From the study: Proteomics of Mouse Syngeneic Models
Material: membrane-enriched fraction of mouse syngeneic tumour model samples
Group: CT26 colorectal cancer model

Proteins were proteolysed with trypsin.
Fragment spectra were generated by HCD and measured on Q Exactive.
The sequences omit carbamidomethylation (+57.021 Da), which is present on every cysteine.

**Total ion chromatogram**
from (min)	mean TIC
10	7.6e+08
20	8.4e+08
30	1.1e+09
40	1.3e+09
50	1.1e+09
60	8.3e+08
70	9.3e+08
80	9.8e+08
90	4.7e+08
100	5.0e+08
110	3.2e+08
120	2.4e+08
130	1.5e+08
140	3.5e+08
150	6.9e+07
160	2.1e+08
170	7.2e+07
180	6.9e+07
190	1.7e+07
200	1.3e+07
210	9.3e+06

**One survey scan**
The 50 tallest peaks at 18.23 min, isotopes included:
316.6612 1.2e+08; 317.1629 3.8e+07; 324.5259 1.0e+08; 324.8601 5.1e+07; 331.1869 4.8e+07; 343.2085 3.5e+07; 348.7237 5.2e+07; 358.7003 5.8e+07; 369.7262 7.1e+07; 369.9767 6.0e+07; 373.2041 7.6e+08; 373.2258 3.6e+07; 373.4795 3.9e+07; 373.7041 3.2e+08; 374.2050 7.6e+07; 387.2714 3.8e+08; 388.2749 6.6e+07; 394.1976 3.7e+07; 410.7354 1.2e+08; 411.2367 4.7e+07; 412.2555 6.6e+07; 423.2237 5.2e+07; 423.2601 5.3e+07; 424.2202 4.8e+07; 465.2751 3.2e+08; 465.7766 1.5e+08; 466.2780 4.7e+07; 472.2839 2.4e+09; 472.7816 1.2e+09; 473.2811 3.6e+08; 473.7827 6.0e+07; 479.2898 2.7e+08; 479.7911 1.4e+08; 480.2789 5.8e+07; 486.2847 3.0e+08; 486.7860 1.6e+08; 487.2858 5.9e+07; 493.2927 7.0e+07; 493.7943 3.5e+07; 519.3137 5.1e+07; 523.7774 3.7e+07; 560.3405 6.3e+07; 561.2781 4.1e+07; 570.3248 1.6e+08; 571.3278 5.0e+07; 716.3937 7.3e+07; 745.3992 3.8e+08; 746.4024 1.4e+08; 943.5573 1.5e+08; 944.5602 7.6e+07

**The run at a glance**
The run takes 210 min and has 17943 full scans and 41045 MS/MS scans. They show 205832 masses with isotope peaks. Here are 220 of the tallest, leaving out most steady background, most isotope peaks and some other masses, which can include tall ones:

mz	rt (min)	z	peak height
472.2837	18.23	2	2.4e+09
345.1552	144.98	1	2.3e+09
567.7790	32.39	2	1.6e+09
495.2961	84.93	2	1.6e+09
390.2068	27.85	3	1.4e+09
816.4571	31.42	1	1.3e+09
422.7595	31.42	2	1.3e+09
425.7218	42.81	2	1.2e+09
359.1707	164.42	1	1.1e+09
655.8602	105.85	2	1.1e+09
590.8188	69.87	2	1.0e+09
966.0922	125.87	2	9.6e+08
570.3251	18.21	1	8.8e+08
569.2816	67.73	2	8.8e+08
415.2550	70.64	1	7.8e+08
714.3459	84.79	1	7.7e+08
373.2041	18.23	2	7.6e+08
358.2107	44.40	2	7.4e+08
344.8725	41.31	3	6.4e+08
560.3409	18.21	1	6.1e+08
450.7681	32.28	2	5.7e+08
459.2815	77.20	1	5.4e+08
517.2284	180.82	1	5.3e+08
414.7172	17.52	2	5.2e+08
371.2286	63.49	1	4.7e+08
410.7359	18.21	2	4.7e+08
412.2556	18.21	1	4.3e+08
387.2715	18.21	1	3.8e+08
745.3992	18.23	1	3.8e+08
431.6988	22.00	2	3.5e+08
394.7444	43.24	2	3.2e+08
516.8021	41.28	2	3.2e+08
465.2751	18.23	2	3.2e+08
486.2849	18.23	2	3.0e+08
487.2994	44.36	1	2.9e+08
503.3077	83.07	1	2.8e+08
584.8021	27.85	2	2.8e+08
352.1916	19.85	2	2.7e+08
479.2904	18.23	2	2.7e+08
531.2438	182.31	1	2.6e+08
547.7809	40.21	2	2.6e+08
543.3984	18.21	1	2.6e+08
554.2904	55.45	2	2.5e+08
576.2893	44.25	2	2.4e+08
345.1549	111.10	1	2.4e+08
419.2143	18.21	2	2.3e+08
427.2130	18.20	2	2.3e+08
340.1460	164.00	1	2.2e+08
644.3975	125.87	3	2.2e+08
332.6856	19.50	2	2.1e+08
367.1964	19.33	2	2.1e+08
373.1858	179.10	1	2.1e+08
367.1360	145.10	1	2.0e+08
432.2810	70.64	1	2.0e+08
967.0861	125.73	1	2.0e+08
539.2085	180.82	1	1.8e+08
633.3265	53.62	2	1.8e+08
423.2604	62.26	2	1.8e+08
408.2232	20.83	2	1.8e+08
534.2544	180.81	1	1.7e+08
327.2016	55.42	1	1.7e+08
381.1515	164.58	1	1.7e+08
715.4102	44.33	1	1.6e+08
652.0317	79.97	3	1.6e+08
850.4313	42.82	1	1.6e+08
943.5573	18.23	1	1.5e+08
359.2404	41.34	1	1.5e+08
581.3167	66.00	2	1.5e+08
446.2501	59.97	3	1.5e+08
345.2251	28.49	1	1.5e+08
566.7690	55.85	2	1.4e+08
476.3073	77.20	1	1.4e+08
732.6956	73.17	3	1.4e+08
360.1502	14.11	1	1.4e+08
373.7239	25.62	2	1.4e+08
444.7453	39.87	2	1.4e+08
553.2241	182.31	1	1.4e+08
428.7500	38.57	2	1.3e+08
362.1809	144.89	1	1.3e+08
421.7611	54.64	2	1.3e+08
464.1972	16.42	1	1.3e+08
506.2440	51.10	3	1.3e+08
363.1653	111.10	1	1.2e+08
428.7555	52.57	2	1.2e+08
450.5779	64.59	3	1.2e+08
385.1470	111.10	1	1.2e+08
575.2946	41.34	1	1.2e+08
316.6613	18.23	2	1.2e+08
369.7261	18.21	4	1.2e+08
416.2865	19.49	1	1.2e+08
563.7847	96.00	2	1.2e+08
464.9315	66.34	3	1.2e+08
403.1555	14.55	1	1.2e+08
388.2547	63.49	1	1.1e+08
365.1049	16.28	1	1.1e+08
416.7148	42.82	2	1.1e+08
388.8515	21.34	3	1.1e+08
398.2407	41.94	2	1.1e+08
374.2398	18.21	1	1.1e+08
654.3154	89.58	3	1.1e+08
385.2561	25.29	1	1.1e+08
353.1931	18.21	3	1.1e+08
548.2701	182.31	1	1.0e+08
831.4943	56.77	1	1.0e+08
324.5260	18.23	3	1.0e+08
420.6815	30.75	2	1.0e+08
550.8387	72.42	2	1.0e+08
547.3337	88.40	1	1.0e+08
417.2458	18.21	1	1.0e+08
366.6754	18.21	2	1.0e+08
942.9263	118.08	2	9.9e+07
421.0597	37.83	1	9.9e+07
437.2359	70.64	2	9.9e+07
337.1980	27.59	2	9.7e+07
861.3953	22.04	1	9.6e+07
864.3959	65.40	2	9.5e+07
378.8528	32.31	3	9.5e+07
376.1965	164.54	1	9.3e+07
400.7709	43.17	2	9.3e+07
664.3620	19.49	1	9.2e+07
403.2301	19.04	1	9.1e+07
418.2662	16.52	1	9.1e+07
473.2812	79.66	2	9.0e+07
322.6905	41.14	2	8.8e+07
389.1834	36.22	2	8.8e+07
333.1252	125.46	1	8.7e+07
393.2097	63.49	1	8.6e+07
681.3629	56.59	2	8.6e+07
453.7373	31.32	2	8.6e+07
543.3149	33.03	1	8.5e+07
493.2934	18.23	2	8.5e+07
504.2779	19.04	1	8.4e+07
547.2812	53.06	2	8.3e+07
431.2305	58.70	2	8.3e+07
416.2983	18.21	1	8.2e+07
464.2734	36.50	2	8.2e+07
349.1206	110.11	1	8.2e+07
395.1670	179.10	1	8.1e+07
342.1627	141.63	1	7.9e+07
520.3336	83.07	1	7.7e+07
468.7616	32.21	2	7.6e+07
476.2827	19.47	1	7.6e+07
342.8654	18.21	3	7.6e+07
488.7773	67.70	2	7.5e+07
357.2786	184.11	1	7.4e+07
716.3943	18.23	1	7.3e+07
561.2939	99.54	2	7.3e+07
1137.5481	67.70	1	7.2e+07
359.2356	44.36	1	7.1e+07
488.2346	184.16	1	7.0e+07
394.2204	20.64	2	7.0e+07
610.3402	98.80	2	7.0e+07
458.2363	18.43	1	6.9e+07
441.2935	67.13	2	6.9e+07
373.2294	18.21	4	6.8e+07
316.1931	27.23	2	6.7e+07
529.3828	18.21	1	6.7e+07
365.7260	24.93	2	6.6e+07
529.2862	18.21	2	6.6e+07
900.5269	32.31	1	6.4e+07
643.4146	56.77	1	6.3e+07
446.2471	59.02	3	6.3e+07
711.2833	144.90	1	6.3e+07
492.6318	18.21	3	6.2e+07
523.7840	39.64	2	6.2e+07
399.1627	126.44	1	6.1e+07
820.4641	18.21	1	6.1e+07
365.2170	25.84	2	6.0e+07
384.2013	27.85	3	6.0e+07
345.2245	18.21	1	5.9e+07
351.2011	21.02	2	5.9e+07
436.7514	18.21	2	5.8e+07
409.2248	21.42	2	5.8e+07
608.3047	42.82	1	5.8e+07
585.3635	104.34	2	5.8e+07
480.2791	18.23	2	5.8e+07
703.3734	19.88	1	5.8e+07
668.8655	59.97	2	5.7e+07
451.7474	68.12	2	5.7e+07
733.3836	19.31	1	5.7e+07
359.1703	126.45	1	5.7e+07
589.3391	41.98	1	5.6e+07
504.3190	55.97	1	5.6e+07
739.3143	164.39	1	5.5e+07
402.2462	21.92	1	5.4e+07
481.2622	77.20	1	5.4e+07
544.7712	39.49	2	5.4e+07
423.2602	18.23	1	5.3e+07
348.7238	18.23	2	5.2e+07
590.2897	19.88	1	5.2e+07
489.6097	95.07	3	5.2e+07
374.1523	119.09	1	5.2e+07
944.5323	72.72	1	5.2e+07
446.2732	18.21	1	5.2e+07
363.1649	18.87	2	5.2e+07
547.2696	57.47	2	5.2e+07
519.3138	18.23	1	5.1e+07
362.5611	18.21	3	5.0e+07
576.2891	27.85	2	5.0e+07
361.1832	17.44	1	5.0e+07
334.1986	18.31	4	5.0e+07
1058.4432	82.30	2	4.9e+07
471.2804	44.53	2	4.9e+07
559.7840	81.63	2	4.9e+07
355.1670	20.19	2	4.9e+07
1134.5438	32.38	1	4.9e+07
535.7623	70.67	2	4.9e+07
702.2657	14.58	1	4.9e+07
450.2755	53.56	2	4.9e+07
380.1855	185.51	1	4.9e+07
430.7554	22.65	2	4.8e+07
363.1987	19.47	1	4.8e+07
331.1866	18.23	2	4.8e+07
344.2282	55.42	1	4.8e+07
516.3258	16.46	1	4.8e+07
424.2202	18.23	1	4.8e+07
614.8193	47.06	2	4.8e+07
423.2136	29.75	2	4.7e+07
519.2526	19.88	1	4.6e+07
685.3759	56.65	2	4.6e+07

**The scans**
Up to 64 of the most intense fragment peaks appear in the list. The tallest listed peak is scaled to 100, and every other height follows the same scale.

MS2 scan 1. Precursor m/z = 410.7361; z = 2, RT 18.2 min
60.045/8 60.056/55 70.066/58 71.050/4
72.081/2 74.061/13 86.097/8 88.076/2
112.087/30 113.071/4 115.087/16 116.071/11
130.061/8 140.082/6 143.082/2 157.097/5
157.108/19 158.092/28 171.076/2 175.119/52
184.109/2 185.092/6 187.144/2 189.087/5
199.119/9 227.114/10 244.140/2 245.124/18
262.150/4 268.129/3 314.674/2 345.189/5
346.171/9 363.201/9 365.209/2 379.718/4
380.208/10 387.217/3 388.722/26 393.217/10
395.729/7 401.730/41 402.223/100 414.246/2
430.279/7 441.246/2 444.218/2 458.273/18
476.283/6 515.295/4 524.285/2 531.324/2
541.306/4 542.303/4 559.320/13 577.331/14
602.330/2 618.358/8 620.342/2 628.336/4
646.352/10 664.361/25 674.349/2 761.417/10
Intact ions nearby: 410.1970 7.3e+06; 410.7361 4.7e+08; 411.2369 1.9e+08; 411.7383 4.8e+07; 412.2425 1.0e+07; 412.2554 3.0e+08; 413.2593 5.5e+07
Top candidate: RSTITSR (98%)
Source protein: Histone H2B type 1-C/E/G (H2bc4, Q6ZWY9) (or a close relative)
Peak annotations:
175.119 y1
262.150 y2
363.201 y3
476.283 y4
577.331 y5
664.361 y6
244.140 b2
345.189 b3
458.273 b4
559.320 b5
646.352 b6
157.108 y1-H2O
158.092 y1-NH3
245.124 y2-NH3
346.171 y3-NH3
227.114 b2-NH3
441.246 b4-NH3
541.306 b5-H2O
628.336 b6-H2O
314.674 b6-H2O^2
430.279 a4
531.324 a5
618.358 a6
401.730 p-H2O^2
402.223 p-NH3^2
171.076 int. ST-H2O
189.087 int. ST
60.045 immonium S
74.061 immonium T
86.097 immonium L/I
112.087 immonium R-NH3

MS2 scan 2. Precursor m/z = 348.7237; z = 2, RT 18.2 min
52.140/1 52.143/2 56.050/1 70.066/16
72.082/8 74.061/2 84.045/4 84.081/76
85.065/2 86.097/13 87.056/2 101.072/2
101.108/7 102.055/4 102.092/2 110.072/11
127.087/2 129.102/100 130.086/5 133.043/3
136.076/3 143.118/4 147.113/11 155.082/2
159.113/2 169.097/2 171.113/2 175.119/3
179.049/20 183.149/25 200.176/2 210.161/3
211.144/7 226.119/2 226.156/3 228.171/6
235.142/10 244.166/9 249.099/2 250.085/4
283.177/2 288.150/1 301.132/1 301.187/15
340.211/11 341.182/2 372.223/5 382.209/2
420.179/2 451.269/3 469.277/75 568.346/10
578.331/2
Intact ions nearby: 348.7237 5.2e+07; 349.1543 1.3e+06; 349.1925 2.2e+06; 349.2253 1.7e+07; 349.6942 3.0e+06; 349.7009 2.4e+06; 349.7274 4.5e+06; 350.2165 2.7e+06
Top candidate: KVPAGPK (99%)
Source protein: Large ribosomal subunit protein uL30 (Rpl7, P14148)
Peak annotations:
147.113 y1
244.166 y2
301.187 y3
372.223 y4
469.277 y5
235.142 y5^2
568.346 y6
228.171 b2
129.102 y1-H2O
130.086 y1-NH3
226.156 y2-H2O
283.177 y3-H2O
210.161 b2-H2O
211.144 b2-NH3
101.108 a1
200.176 a2
340.211 p-NH3^2
226.119 int. PAG
70.066 immonium P
72.082 immonium V
84.081 immonium K-NH3

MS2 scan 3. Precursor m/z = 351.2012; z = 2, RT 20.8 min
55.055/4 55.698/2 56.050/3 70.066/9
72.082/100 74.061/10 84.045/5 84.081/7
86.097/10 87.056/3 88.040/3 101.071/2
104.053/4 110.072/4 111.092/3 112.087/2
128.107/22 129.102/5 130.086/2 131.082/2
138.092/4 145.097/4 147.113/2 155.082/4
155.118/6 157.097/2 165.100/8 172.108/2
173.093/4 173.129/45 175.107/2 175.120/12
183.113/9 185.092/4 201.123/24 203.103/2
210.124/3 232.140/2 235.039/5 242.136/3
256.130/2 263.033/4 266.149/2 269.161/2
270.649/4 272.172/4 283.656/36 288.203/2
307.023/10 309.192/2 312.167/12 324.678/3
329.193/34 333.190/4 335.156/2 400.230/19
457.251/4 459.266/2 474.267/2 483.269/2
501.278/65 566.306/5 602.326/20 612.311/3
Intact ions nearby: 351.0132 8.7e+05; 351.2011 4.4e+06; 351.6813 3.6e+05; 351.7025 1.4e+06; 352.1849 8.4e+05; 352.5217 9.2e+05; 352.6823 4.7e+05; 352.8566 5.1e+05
Top candidate: VTTAPGR (99%)
Source protein: High mobility group protein HMG-I/HMG-Y (Hmga1, P17095)
Peak annotations:
175.120 y1
232.140 y2
329.193 y3
400.230 y4
501.278 y5
602.326 y6
201.123 b2
312.167 y3-NH3
483.269 y5-H2O
242.136 y5-H2O^2
183.113 b2-H2O
173.129 a2
145.097 int. TA-CO
155.082 int. PG
173.093 int. TA
175.107 int. TT-CO
185.092 int. TT-H2O
203.103 int. TT
70.066 immonium P
72.082 immonium V
74.061 immonium T
112.087 immonium R-NH3

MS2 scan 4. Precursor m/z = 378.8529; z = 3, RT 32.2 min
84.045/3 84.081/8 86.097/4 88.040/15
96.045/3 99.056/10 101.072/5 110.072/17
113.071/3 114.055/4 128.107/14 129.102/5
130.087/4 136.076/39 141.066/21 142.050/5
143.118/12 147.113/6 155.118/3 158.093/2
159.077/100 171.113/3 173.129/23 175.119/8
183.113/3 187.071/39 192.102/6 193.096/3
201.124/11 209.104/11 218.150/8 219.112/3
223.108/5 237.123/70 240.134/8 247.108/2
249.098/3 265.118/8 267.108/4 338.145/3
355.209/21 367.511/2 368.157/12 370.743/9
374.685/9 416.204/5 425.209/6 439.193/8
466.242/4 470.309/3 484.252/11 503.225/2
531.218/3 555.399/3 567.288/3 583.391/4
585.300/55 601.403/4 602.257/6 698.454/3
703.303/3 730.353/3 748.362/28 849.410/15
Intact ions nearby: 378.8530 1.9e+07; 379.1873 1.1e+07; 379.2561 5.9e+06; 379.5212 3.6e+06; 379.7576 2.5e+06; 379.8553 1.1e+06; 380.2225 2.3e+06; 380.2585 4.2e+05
Top candidate: DAVTYTEHAK (99%)
Source protein: Histone H4 (H4c1, P62806)
Peak annotations:
147.113 y1
218.150 y2
355.209 y3
484.252 y4
585.300 y5
748.362 y6
374.685 y6^2
849.410 y7
425.209 y7^2
187.071 b2
129.102 y1-H2O
130.087 y1-NH3
201.124 y2-NH3
466.242 y4-H2O
567.288 y5-H2O
730.353 y6-H2O
416.204 y7-H2O^2
88.040 a1
159.077 a2
143.118 int. AV-CO
171.113 int. AV
209.104 int. HA
237.123 int. TY-CO
247.108 int. TY-H2O
249.098 int. EH-H2O
265.118 int. TY
267.108 int. EH
338.145 int. EHA
368.157 int. TEH
439.193 int. TEHA
531.218 int. YTEH
84.045 immonium E-H2O
84.081 immonium K-NH3
110.072 immonium H
136.076 immonium Y

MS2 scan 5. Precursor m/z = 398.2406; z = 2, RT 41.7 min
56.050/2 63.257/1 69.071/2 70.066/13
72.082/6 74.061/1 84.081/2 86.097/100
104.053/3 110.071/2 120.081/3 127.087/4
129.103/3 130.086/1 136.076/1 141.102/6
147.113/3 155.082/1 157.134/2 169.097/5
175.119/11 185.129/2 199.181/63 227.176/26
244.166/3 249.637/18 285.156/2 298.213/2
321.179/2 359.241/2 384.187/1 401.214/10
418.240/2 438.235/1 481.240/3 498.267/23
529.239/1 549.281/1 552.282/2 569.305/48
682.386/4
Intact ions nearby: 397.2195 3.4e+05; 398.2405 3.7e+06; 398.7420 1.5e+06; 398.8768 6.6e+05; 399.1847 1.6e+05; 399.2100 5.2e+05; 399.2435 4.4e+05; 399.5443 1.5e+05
Top candidate: IIAPPER (99%)
Source protein: Actin, cytoplasmic 2 (Actg1, P63260) (or a close relative)
Peak annotations:
175.119 y1
401.214 y3
498.267 y4
249.637 y4^2
569.305 y5
285.156 y5^2
682.386 y6
227.176 b2
298.213 b3
384.187 y3-NH3
481.240 y4-NH3
552.282 y5-NH3
199.181 a2
141.102 int. AP-CO
157.134 int. IA-CO
169.097 int. AP
185.129 int. IA
70.066 immonium P
86.097 immonium L/I

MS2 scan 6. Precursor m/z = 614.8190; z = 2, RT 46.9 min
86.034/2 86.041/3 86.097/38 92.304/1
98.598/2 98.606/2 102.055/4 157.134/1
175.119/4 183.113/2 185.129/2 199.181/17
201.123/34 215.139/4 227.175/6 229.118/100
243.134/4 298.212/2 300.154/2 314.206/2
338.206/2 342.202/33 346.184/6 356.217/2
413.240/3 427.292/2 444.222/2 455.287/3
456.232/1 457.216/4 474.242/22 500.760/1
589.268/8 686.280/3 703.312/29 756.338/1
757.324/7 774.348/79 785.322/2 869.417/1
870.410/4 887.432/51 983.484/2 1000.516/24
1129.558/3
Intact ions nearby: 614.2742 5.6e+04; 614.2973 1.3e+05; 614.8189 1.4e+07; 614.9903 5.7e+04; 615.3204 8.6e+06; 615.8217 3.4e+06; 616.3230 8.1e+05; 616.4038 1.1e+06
Top candidate: VEIIANDQGNR (99%)
Source protein: Heat shock cognate 71 kDa protein (Hspa8, P63017) (or a close relative)
Peak annotations:
175.119 y1
346.184 y3
474.242 y4
589.268 y5
703.312 y6
774.348 y7
887.432 y8
444.222 y8^2
1000.516 y9
500.760 y9^2
1129.558 y10
229.118 b2
342.202 b3
455.287 b4
456.232 y4-H2O
457.216 y4-NH3
686.280 y6-NH3
756.338 y7-H2O
757.324 y7-NH3
869.417 y8-H2O
870.410 y8-NH3
983.484 y9-NH3
201.123 a2
314.206 a3
427.292 a4
157.134 int. IA-CO
185.129 int. IA
199.181 int. II-CO
215.139 int. EI-CO
227.175 int. II
243.134 int. EI
298.212 int. IIA
338.206 int. EII-H2O
356.217 int. EII
86.097 immonium L/I
102.055 immonium E

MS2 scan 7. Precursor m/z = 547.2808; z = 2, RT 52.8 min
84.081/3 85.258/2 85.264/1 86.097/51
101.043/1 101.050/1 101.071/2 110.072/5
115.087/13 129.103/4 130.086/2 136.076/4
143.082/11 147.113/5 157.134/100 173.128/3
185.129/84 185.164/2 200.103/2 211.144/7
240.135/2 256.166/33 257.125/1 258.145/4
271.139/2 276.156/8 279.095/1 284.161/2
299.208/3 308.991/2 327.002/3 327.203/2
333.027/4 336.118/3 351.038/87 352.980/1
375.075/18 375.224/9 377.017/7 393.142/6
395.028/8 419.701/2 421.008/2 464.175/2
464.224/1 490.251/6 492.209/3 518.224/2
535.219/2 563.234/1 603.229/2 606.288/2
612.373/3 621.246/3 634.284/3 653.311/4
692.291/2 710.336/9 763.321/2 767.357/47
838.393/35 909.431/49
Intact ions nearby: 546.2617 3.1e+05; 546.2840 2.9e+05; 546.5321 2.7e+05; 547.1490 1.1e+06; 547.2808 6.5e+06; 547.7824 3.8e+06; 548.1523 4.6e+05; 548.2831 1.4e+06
Top candidate: ALAAGGYDVEK (99%)
Source protein: Histone H1.5 (H1-5, P43276)
Peak annotations:
147.113 y1
276.156 y2
375.224 y3
490.251 y4
653.311 y5
710.336 y6
767.357 y7
838.393 y8
419.701 y8^2
909.431 y9
185.129 b2
256.166 b3
327.203 b4
129.103 y1-H2O
130.086 y1-NH3
258.145 y2-H2O
157.134 a2
299.208 a4
115.087 int. AA-CO
143.082 int. AA
200.103 int. AAG
257.125 int. AAGG
336.118 int. GYD
393.142 int. GGYD
84.081 immonium K-NH3
86.097 immonium L/I
136.076 immonium Y

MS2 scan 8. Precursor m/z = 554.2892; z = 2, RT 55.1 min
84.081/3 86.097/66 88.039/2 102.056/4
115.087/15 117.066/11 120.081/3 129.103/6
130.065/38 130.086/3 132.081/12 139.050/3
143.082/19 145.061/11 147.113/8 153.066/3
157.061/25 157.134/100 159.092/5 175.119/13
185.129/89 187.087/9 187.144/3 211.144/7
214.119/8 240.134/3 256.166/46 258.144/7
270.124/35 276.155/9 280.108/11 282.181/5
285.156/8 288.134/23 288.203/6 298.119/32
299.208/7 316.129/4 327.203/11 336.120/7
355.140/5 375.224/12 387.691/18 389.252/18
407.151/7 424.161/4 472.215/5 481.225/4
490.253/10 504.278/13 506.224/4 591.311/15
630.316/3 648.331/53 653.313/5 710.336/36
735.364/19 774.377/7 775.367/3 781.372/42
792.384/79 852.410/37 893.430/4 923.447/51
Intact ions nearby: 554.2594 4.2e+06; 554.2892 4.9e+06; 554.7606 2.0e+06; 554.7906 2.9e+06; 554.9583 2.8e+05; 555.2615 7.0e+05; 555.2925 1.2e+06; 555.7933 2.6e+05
Top candidate: ALAAAGYDVEK (99%)
Source protein: Histone H1.4 (H1-4, P43274) (or a close relative)
Peak annotations:
147.113 y1
276.155 y2
375.224 y3
490.253 y4
653.313 y5
710.336 y6
781.372 y7
852.410 y8
923.447 y9
185.129 b2
256.166 b3
327.203 b4
129.103 y1-H2O
130.086 y1-NH3
258.144 y2-H2O
157.134 a2
299.208 a4
115.087 int. AA-CO
143.082 int. AA
214.119 int. AAA
336.120 int. GYD
84.081 immonium K-NH3
86.097 immonium L/I
88.039 immonium D
102.056 immonium E
Probable co-eluting peptide: EWGSGSDTLR, charge 2, m/z 554.26; its peaks: y1 175.119, y2 288.203, b2 316.129, y3 389.252, y4 504.278, y5 591.311, y6 648.331, y7 735.364, y8 792.384

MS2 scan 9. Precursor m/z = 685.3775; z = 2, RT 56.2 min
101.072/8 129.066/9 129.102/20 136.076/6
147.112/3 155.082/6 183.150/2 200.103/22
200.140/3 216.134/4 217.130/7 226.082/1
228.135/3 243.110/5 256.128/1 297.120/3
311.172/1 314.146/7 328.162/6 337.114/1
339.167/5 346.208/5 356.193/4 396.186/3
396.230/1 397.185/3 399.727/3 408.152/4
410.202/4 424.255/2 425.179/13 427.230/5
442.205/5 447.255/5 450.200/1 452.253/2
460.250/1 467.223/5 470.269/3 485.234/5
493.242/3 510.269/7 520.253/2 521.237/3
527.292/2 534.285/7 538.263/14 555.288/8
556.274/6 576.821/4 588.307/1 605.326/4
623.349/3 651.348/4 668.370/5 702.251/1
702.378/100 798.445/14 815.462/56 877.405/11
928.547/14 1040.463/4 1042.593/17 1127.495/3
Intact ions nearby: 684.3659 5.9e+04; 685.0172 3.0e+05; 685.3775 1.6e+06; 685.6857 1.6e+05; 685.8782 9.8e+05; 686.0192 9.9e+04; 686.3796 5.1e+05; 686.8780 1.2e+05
Top candidate: GAAQNIIPASTGAAK (99%)
Source protein: Glyceraldehyde-3-phosphate dehydrogenase (Gapdh, P16858)
Peak annotations:
147.112 y1
346.208 y4
447.255 y5
534.285 y6
605.326 y7
702.378 y8
815.462 y9
928.547 y10
1042.593 y11
129.066 b2
200.103 b3
328.162 b4
442.205 b5
555.288 b6
668.370 b7
129.102 y1-H2O
200.140 y2-H2O
399.727 y9-NH3^2
576.821 y12-H2O^2
425.179 b5-NH3
538.263 b6-NH3
651.348 b7-NH3
101.072 a2
527.292 a6
228.135 int. NI
243.110 int. QN
256.128 int. PAS
314.146 int. AQN
356.193 int. QNI
427.230 int. AQNI
485.234 int. PASTGA

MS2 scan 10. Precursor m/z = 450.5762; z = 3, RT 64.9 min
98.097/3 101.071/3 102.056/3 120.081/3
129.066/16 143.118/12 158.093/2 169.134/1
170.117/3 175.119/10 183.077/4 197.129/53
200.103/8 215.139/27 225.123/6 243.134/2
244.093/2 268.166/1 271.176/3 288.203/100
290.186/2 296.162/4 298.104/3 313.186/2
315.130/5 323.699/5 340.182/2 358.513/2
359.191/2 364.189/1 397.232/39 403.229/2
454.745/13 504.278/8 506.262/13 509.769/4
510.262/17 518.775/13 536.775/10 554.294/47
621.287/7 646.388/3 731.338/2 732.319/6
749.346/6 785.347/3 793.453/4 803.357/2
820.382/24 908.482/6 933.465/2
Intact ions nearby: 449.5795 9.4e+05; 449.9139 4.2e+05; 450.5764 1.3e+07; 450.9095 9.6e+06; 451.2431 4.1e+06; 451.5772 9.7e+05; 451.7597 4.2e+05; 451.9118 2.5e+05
Top candidate: EIAQDFK(me)TDLR (90%)
Source protein: Histone H3.2 (H3c2, P84228) (or a close relative)
Peak annotations:
175.119 y1
288.203 y2
403.229 y3
504.278 y4
646.388 y5
323.699 y5^2
793.453 y6
397.232 y6^2
908.482 y7
454.745 y7^2
518.775 y8^2
554.294 y9^2
243.134 b2
158.093 y1-NH3
271.176 y2-NH3
509.769 y8-H2O^2
510.262 y8-NH3^2
225.123 b2-H2O
296.162 b3-H2O
102.056 a1
215.139 a2
200.103 int. AQ
244.093 int. QD
290.186 int. FK(me)
313.186 int. IAQ
315.130 int. AQD
359.191 int. K(me)TD
506.262 int. DFK(me)T
101.071 immonium Q
120.081 immonium F

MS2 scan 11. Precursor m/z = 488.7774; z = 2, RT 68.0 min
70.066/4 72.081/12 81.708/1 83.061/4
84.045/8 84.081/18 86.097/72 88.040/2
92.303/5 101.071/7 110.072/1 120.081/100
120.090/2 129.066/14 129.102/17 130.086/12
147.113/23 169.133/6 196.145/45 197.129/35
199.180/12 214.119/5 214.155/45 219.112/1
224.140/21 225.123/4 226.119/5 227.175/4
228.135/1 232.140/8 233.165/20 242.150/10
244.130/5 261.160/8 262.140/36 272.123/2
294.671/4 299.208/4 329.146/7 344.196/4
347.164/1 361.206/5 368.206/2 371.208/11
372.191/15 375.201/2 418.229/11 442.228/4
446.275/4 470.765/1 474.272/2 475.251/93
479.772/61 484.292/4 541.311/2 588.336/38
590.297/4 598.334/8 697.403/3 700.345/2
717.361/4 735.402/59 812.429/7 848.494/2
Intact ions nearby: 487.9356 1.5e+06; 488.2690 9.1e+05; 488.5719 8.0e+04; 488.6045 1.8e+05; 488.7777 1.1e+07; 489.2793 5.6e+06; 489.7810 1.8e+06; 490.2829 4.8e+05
Top candidate: QIFLGGVDK (99%)
Source protein: ADP/ATP translocase 2 (Slc25a5, P51881)
Peak annotations:
147.113 y1
262.140 y2
361.206 y3
418.229 y4
475.251 y5
588.336 y6
294.671 y6^2
735.402 y7
368.206 y7^2
848.494 y8
242.150 b2
129.102 y1-H2O
130.086 y1-NH3
244.130 y2-H2O
224.140 b2-H2O
225.123 b2-NH3
371.208 b3-H2O
372.191 b3-NH3
484.292 b4-H2O
541.311 b5-H2O
598.334 b6-H2O
697.403 b7-H2O
812.429 b8-H2O
101.071 a1
214.155 a2
479.772 p-H2O^2
214.119 int. GGV
228.135 int. LGG
233.165 int. IF-CO
261.160 int. IF
272.123 int. GVD
329.146 int. GGVD
375.201 int. FLGG
72.081 immonium V
84.045 immonium Q-NH3
84.081 immonium K-NH3
86.097 immonium L/I
88.040 immonium D
120.081 immonium F

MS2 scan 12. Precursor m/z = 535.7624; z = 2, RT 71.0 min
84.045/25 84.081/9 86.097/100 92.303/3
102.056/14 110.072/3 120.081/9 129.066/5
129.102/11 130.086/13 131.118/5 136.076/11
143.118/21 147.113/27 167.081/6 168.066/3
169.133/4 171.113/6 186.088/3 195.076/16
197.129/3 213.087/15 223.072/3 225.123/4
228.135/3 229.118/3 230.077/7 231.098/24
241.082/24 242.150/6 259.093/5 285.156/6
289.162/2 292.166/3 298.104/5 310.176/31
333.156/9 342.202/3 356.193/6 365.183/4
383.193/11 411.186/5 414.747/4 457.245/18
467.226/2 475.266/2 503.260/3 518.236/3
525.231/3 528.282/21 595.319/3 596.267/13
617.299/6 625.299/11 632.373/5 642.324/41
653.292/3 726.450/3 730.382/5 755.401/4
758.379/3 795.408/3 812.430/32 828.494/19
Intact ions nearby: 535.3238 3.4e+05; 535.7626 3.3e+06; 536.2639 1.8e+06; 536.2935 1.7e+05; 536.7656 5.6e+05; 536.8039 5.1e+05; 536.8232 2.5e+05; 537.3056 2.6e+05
Top candidate: EEGLNAFYK (99%)
Source protein: Solute carrier family 25 member 3 (Slc25a3, Q8VEM8)
Peak annotations:
147.113 y1
310.176 y2
457.245 y3
528.282 y4
642.324 y5
812.430 y7
259.093 b2
129.102 y1-H2O
130.086 y1-NH3
292.166 y2-H2O
625.299 y5-NH3
795.408 y7-NH3
241.082 b2-H2O
298.104 b3-H2O
411.186 b4-H2O
525.231 b5-H2O
596.267 b6-H2O
102.056 a1
231.098 a2
143.118 int. GL-CO
171.113 int. GL
186.088 int. NA
228.135 int. LN
285.156 int. GLN
333.156 int. NAF
356.193 int. GLNA
84.045 immonium E-H2O
84.081 immonium K-NH3
86.097 immonium L/I
120.081 immonium F
136.076 immonium Y

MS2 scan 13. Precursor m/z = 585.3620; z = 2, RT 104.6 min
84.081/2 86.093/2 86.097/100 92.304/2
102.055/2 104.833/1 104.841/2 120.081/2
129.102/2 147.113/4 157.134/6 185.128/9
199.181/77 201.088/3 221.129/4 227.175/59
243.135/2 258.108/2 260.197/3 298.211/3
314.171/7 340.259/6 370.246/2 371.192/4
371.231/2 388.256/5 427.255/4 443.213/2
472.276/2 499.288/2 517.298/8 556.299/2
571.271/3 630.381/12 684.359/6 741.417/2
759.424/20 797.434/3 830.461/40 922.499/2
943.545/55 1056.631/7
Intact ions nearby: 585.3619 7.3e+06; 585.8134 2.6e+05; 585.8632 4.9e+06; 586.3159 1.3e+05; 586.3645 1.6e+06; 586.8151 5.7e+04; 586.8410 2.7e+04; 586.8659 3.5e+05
Top candidate: ILLAELEQLK (99%)
Source protein: Vimentin (Vim, P20152)
Peak annotations:
147.113 y1
260.197 y2
388.256 y3
517.298 y4
630.381 y5
759.424 y6
830.461 y7
943.545 y8
472.276 y8^2
1056.631 y9
227.175 b2
340.259 b3
129.102 y1-H2O
370.246 y3-H2O
371.231 y3-NH3
499.288 y4-H2O
741.417 y6-H2O
199.181 a2
157.134 int. LA-CO
185.128 int. LA
201.088 int. AE
243.135 int. EL
258.108 int. EQ
298.211 int. LLA
314.171 int. LAE
371.192 int. LEQ
427.255 int. LLAE
443.213 int. AELE
84.081 immonium K-NH3
86.097 immonium L/I
102.055 immonium E

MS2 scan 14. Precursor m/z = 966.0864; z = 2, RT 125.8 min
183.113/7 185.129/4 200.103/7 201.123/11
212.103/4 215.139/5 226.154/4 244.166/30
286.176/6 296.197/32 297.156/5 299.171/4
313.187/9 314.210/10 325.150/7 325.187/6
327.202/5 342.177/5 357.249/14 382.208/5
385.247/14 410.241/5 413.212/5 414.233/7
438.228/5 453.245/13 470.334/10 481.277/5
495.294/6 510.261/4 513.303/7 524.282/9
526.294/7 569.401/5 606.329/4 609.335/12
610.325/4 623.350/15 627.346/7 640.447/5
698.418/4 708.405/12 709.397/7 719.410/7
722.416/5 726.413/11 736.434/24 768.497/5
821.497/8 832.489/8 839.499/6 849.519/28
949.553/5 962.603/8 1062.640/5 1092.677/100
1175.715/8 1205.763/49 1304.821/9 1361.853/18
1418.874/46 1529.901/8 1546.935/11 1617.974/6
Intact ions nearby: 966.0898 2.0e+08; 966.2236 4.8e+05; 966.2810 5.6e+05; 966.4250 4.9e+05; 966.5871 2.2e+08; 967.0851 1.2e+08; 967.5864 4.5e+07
Top candidate: VTIAQGGVLPNIQAVLLPK (99%)
Source protein: Histone H2AX (H2ax, P27661) (or a close relative)
Peak annotations:
244.166 y2
357.249 y3
470.334 y4
569.401 y5
768.497 y7
1092.677 y10
1205.763 y11
1304.821 y12
1361.853 y13
1418.874 y14
1546.935 y15
1617.974 y16
201.123 b2
314.210 b3
385.247 b4
513.303 b5
627.346 b7
726.413 b8
839.499 b9
226.154 y2-H2O
1529.901 y15-NH3
183.113 b2-H2O
296.197 b3-H2O
495.294 b5-H2O
609.335 b7-H2O
610.325 b7-NH3
708.405 b8-H2O
698.418 a8
185.129 int. IA
200.103 int. AQ
212.103 int. PN
215.139 int. TI
286.176 int. TIA
299.171 int. QAV
313.187 int. IAQ
325.187 int. LPN
327.202 int. GGVL
342.177 int. QGGV
414.233 int. TIAQ
453.245 int. PNIQ
524.282 int. PNIQA
623.350 int. PNIQAV

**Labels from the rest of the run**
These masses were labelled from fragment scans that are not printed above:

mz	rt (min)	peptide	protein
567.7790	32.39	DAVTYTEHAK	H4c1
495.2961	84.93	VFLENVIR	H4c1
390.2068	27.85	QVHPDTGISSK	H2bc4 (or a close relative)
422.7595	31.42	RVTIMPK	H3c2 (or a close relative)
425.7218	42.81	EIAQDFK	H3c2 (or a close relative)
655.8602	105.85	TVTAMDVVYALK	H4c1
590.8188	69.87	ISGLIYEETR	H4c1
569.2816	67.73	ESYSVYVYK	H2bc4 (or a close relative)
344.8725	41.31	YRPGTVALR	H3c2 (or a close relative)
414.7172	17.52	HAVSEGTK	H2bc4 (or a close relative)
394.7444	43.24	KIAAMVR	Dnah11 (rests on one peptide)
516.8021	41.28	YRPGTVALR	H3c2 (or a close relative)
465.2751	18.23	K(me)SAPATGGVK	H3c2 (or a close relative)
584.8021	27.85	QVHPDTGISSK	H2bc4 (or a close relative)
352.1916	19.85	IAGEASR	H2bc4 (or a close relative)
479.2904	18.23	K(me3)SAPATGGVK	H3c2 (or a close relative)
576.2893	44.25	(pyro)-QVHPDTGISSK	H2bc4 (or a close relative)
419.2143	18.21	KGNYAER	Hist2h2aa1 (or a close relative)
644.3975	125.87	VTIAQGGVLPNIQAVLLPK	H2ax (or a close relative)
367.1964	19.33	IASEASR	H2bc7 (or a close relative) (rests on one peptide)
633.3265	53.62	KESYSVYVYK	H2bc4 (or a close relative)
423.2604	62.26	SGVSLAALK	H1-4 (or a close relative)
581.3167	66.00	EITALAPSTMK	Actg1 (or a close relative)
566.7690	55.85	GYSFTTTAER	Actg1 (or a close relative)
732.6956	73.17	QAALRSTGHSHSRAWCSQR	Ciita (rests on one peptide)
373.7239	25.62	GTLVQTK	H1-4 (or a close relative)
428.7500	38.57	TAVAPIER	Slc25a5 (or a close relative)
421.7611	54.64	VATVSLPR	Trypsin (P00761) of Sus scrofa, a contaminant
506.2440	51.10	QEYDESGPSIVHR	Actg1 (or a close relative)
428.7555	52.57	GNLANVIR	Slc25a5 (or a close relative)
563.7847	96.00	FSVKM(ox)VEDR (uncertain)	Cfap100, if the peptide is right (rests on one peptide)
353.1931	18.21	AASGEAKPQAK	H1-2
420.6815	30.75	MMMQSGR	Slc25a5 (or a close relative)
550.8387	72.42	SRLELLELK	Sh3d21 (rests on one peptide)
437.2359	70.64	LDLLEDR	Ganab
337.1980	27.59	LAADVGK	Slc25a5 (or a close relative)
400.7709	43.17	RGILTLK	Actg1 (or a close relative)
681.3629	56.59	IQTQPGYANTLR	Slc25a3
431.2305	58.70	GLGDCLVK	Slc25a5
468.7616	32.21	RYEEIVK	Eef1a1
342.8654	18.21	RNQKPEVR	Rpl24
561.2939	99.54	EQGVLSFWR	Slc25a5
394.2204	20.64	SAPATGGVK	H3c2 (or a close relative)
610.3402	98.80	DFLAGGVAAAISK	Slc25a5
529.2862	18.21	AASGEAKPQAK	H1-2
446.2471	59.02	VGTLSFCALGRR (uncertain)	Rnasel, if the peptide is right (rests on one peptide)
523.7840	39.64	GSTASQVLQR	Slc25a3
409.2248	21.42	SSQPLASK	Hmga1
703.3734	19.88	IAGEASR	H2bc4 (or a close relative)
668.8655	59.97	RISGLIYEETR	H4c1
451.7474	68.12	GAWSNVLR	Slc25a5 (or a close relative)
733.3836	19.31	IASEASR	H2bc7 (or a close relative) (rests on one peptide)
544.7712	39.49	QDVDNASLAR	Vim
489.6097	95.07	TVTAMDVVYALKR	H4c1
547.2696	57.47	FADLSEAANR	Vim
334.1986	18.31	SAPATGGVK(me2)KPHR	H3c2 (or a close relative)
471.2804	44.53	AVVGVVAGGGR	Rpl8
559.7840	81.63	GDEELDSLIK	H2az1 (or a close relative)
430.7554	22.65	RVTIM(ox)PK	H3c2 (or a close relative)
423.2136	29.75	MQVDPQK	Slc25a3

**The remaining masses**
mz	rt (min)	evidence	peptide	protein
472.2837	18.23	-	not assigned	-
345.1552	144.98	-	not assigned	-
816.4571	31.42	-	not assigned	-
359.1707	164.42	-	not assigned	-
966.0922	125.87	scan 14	VTIAQGGVLPNIQAVLLPK	H2ax (or a close relative)
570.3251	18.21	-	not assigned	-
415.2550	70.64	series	likely an ethoxylated polymer, in a series 44.026 Da apart in neutral mass	-
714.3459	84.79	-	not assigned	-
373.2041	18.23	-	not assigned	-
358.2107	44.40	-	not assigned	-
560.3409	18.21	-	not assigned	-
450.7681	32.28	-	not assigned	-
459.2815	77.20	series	likely an ethoxylated polymer, in a series 44.026 Da apart in neutral mass	-
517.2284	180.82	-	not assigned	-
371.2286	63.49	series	likely an ethoxylated polymer, in a series 44.026 Da apart in neutral mass	-
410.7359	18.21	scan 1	RSTITSR	H2bc4 (or a close relative)
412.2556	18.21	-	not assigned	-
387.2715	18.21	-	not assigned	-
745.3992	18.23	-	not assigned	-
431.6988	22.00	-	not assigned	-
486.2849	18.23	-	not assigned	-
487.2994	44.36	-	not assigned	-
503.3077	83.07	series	likely an ethoxylated polymer, in a series 44.026 Da apart in neutral mass	-
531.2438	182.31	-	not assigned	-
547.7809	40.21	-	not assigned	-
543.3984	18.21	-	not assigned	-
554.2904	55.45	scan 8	ALAAAGYDVEK	H1-4 (or a close relative)
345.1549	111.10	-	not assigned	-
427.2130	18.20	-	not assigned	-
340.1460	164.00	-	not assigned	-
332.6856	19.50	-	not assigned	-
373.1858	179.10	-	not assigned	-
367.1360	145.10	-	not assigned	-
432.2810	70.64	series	likely an ethoxylated polymer, in a series 44.026 Da apart in neutral mass	-
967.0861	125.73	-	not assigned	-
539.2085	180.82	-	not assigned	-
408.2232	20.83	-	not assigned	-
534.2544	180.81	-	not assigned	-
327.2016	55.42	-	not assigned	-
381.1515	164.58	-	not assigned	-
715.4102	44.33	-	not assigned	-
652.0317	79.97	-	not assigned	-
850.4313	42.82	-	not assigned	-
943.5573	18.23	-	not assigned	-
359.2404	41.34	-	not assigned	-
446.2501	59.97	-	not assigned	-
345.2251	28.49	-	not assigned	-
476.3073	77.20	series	likely an ethoxylated polymer, in a series 44.026 Da apart in neutral mass	-
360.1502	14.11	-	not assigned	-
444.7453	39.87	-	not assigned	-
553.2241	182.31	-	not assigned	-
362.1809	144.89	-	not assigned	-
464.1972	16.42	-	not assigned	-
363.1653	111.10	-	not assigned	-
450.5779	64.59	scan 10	EIAQDFK(me)TDLR	H3c2 (or a close relative)
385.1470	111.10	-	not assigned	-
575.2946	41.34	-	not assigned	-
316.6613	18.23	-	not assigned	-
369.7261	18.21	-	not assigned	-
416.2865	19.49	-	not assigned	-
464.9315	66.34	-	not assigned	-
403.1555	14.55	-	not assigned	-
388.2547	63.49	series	likely an ethoxylated polymer, in a series 44.026 Da apart in neutral mass	-
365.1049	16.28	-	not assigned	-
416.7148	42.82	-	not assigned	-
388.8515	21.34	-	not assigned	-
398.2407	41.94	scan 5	IIAPPER	Actg1 (or a close relative)
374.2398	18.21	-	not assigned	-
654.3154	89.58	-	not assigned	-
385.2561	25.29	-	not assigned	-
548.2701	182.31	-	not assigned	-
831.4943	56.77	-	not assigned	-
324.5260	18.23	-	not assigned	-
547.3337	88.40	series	likely an ethoxylated polymer, in a series 44.026 Da apart in neutral mass	-
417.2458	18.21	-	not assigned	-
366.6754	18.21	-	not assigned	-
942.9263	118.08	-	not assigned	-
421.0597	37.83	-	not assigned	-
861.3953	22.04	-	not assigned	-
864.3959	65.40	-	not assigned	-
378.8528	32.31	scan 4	DAVTYTEHAK	H4c1
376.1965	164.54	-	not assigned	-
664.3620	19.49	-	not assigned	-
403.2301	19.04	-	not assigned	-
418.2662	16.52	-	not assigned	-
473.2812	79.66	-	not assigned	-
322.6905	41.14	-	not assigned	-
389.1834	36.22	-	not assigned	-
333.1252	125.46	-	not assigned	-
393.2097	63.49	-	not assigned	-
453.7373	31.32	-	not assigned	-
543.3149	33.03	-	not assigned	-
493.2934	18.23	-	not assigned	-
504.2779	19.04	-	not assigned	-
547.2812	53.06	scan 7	ALAAGGYDVEK	H1-5
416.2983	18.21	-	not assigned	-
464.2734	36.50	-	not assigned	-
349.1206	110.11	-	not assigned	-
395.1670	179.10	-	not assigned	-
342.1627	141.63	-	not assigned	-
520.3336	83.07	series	likely an ethoxylated polymer, in a series 44.026 Da apart in neutral mass	-
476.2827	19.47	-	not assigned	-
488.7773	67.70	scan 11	QIFLGGVDK	Slc25a5
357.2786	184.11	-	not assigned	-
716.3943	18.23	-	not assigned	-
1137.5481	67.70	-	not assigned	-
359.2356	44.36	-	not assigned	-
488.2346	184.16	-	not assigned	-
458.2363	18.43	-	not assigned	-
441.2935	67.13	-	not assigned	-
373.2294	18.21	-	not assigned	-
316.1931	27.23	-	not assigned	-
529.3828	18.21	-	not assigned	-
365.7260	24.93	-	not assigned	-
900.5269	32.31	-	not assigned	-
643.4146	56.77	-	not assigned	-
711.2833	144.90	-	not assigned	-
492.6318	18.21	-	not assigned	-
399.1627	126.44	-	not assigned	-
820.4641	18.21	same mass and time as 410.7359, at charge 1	RSTITSR	H2bc4 (or a close relative)
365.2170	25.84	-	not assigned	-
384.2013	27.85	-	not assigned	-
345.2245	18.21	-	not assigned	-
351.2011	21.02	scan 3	VTTAPGR	Hmga1
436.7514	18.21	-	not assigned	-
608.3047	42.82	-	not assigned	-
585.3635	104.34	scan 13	ILLAELEQLK	Vim
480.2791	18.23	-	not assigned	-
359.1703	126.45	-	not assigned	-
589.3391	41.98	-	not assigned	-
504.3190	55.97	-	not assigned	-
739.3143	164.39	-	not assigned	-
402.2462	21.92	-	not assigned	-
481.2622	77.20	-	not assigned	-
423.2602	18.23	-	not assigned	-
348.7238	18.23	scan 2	KVPAGPK	Rpl7
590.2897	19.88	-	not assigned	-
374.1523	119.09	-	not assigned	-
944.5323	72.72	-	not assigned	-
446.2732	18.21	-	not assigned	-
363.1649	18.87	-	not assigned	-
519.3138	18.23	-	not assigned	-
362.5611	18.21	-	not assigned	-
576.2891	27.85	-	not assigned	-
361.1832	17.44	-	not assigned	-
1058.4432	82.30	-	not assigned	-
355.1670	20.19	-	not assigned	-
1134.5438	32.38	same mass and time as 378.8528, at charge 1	DAVTYTEHAK	H4c1
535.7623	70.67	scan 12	EEGLNAFYK	Slc25a3
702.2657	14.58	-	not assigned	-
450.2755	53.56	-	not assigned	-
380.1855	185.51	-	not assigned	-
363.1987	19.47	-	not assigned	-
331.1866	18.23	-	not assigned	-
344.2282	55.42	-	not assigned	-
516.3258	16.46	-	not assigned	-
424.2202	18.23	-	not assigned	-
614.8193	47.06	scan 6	VEIIANDQGNR	Hspa8 (or a close relative)
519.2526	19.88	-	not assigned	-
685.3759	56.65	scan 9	GAAQNIIPASTGAAK	Gapdh

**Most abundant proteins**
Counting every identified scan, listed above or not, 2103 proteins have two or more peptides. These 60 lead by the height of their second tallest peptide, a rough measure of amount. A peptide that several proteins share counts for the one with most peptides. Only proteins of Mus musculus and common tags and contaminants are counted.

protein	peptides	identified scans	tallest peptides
Histone H4 (H4c1, P62806)	19	80	1.6e+09 1.6e+09 1.4e+09
Histone H2B type 1-C/E/G (H2bc4, Q6ZWY9) (or a close relative)	14	55	1.8e+09 1.4e+09 8.8e+08
Histone H2AX (H2ax, P27661)	13	37	1.5e+09 1.4e+09 9.6e+08
Histone H3.2 (H3c2, P84228)	20	93	2.4e+09 1.3e+09 1.3e+09
Histone H1.4 (H1-4, P43274)	17	27	2.5e+08 1.8e+08 1.7e+08
Actin, cytoplasmic 2 (Actg1, P63260)	38	151	2.3e+08 1.5e+08 1.4e+08
ADP/ATP translocase 2 (Slc25a5, P51881)	28	67	1.3e+08 1.2e+08 1.0e+08
Solute carrier family 25 member 3 (Slc25a3, Q8VEM8)	21	39	8.6e+07 6.2e+07 4.9e+07
Elongation factor 1-alpha 1 (Eef1a1, P10126)	28	52	7.6e+07 5.9e+07 4.3e+07
High mobility group protein HMG-I/HMG-Y (Hmga1, P17095)	7	19	5.9e+07 5.8e+07 1.8e+07
Histone H1.3 (H1-3, P43277)	6	11	1.2e+08 5.8e+07 3.7e+07
Vimentin (Vim, P20152)	51	100	5.8e+07 5.4e+07 5.2e+07
Histone H1.5 (H1-5, P43276)	10	18	8.3e+07 5.4e+07 1.4e+07
60 kDa heat shock protein, mitochondrial (Hspd1, P63038)	46	90	4.7e+07 3.7e+07 3.4e+07
Nucleolin (Ncl, P09405)	32	57	4.5e+07 3.7e+07 3.3e+07
Large ribosomal subunit protein eL15 (Rpl15, Q9CZM2)	16	30	4.3e+07 3.7e+07 3.5e+07
Large ribosomal subunit protein eL24 (Rpl24, Q8BP67)	9	13	7.6e+07 3.7e+07 2.2e+07
Large ribosomal subunit protein uL4 (Rpl4, Q9D8E6)	31	54	4.0e+07 3.6e+07 3.3e+07
Large ribosomal subunit protein uL30 (Rpl7, P14148)	21	31	5.2e+07 3.6e+07 3.4e+07
Small ribosomal subunit protein uS4 (Rps9, Q6ZWN5)	13	21	4.4e+07 3.6e+07 2.7e+07
Large ribosomal subunit protein eL13 (Rpl13, P47963)	11	16	4.2e+07 3.6e+07 3.2e+07
Alpha-enolase (Eno1, P17182)	35	76	3.7e+07 3.4e+07 2.3e+07
Galectin-1 (Lgals1, P16045)	13	31	3.9e+07 3.4e+07 3.0e+07
Histone H2A.Z (H2az1, P0C0S6) (or a close relative)	10	18	4.9e+07 3.4e+07 1.7e+06
Tubulin alpha-1B chain (Tuba1b, P05213) (or a close relative)	23	54	3.3e+07 3.3e+07 3.1e+07
Large ribosomal subunit protein uL2 (Rpl8, P62918)	13	18	4.9e+07 3.3e+07 2.3e+07
Ubiquitin-ribosomal protein eS31 fusion protein (Rps27a, P62983)	9	31	4.6e+07 3.2e+07 1.5e+07
Glyceraldehyde-3-phosphate dehydrogenase (Gapdh, P16858)	26	64	4.6e+07 3.1e+07 2.9e+07
Large ribosomal subunit protein eL6 (Rpl6, P47911)	16	29	3.2e+07 3.1e+07 2.9e+07
Nucleophosmin (Npm1, Q61937)	11	28	3.2e+07 3.1e+07 2.9e+07
Histone H1.2 (H1-2, P15864)	3	6	1.1e+08 3.1e+07 1.8e+06
L-lactate dehydrogenase A chain (Ldha, P06151)	20	35	3.2e+07 3.0e+07 2.5e+07
ADP/ATP translocase 1 (Slc25a4, P48962)	9	17	3.8e+07 3.0e+07 2.5e+07
Small ribosomal subunit protein uS5 (Rps2, P25444)	20	33	3.2e+07 2.9e+07 2.7e+07
Large ribosomal subunit protein eL28 (Rpl28, P41105)	9	13	3.2e+07 2.9e+07 2.1e+07
Large ribosomal subunit protein eL18 (Rpl18, P35980)	6	12	3.1e+07 2.9e+07 2.8e+07
Stress-70 protein, mitochondrial (Hspa9, P38647)	46	92	3.0e+07 2.8e+07 2.5e+07
Small ribosomal subunit protein uS13 (Rps18, P62270)	11	17	3.3e+07 2.8e+07 1.9e+07
Small ribosomal subunit protein eS6 (Rps6, P62754)	11	16	3.0e+07 2.8e+07 2.6e+07
Heat shock cognate 71 kDa protein (Hspa8, P63017)	39	69	4.8e+07 2.7e+07 2.2e+07
Large ribosomal subunit protein uL3 (Rpl3, P27659)	23	42	4.0e+07 2.7e+07 2.4e+07
Small ribosomal subunit protein eS19 (Rps19, Q9CZX8)	11	18	3.8e+07 2.7e+07 2.3e+07
Small ribosomal subunit protein eS8 (Rps8, P62242)	11	21	2.8e+07 2.6e+07 2.5e+07
Tubulin beta-5 chain (Tubb5, P99024)	31	71	3.6e+07 2.5e+07 2.1e+07
Heterogeneous nuclear ribonucleoprotein U (Hnrnpu, Q8VEK3)	39	63	2.6e+07 2.5e+07 2.4e+07
Small ribosomal subunit protein uS19 (Rps15, P62843)	7	22	2.9e+07 2.5e+07 5.1e+06
Large ribosomal subunit protein eL31 (Rpl31, P62900)	7	8	3.1e+07 2.5e+07 1.6e+07
Serine hydroxymethyltransferase, mitochondrial (Shmt2, Q9CZN7)	34	65	2.8e+07 2.4e+07 2.3e+07
Large ribosomal subunit protein eL32 (Rpl32, P62911)	9	14	3.0e+07 2.4e+07 1.5e+07
ATP synthase F(1) complex subunit alpha, mitochondrial (Atp5f1a, Q03265)	33	55	2.3e+07 2.3e+07 2.3e+07
Trypsin (P00761, Sus scrofa), a common contaminant	5	8	1.3e+08 2.3e+07 2.2e+06
Large ribosomal subunit protein eL36 (Rpl36, P47964)	3	5	2.3e+07 2.3e+07 2.2e+07
Large ribosomal subunit protein uL23 (Rpl23a, P62751)	9	21	2.4e+07 2.2e+07 2.2e+07
Large ribosomal subunit protein eL27 (Rpl27, P61358)	7	12	3.1e+07 2.2e+07 2.2e+07
Endoplasmic reticulum chaperone BiP (Hspa5, P20029)	34	71	2.2e+07 2.1e+07 1.9e+07
Heat shock protein HSP 90-beta (Hsp90ab1, P11499)	40	65	2.1e+07 2.1e+07 2.0e+07
Small ribosomal subunit protein eS4 (Rps4x, P62702)	22	37	2.2e+07 2.1e+07 2.0e+07
Small ribosomal subunit protein eS1 (Rps3a, P97351)	20	31	2.9e+07 2.1e+07 2.0e+07
Ras-related protein Rab-1A (Rab1a, P62821)	17	26	2.4e+07 2.1e+07 1.4e+07
Small ribosomal subunit protein uS15 (Rps13, P62301)	11	21	2.3e+07 2.1e+07 1.4e+07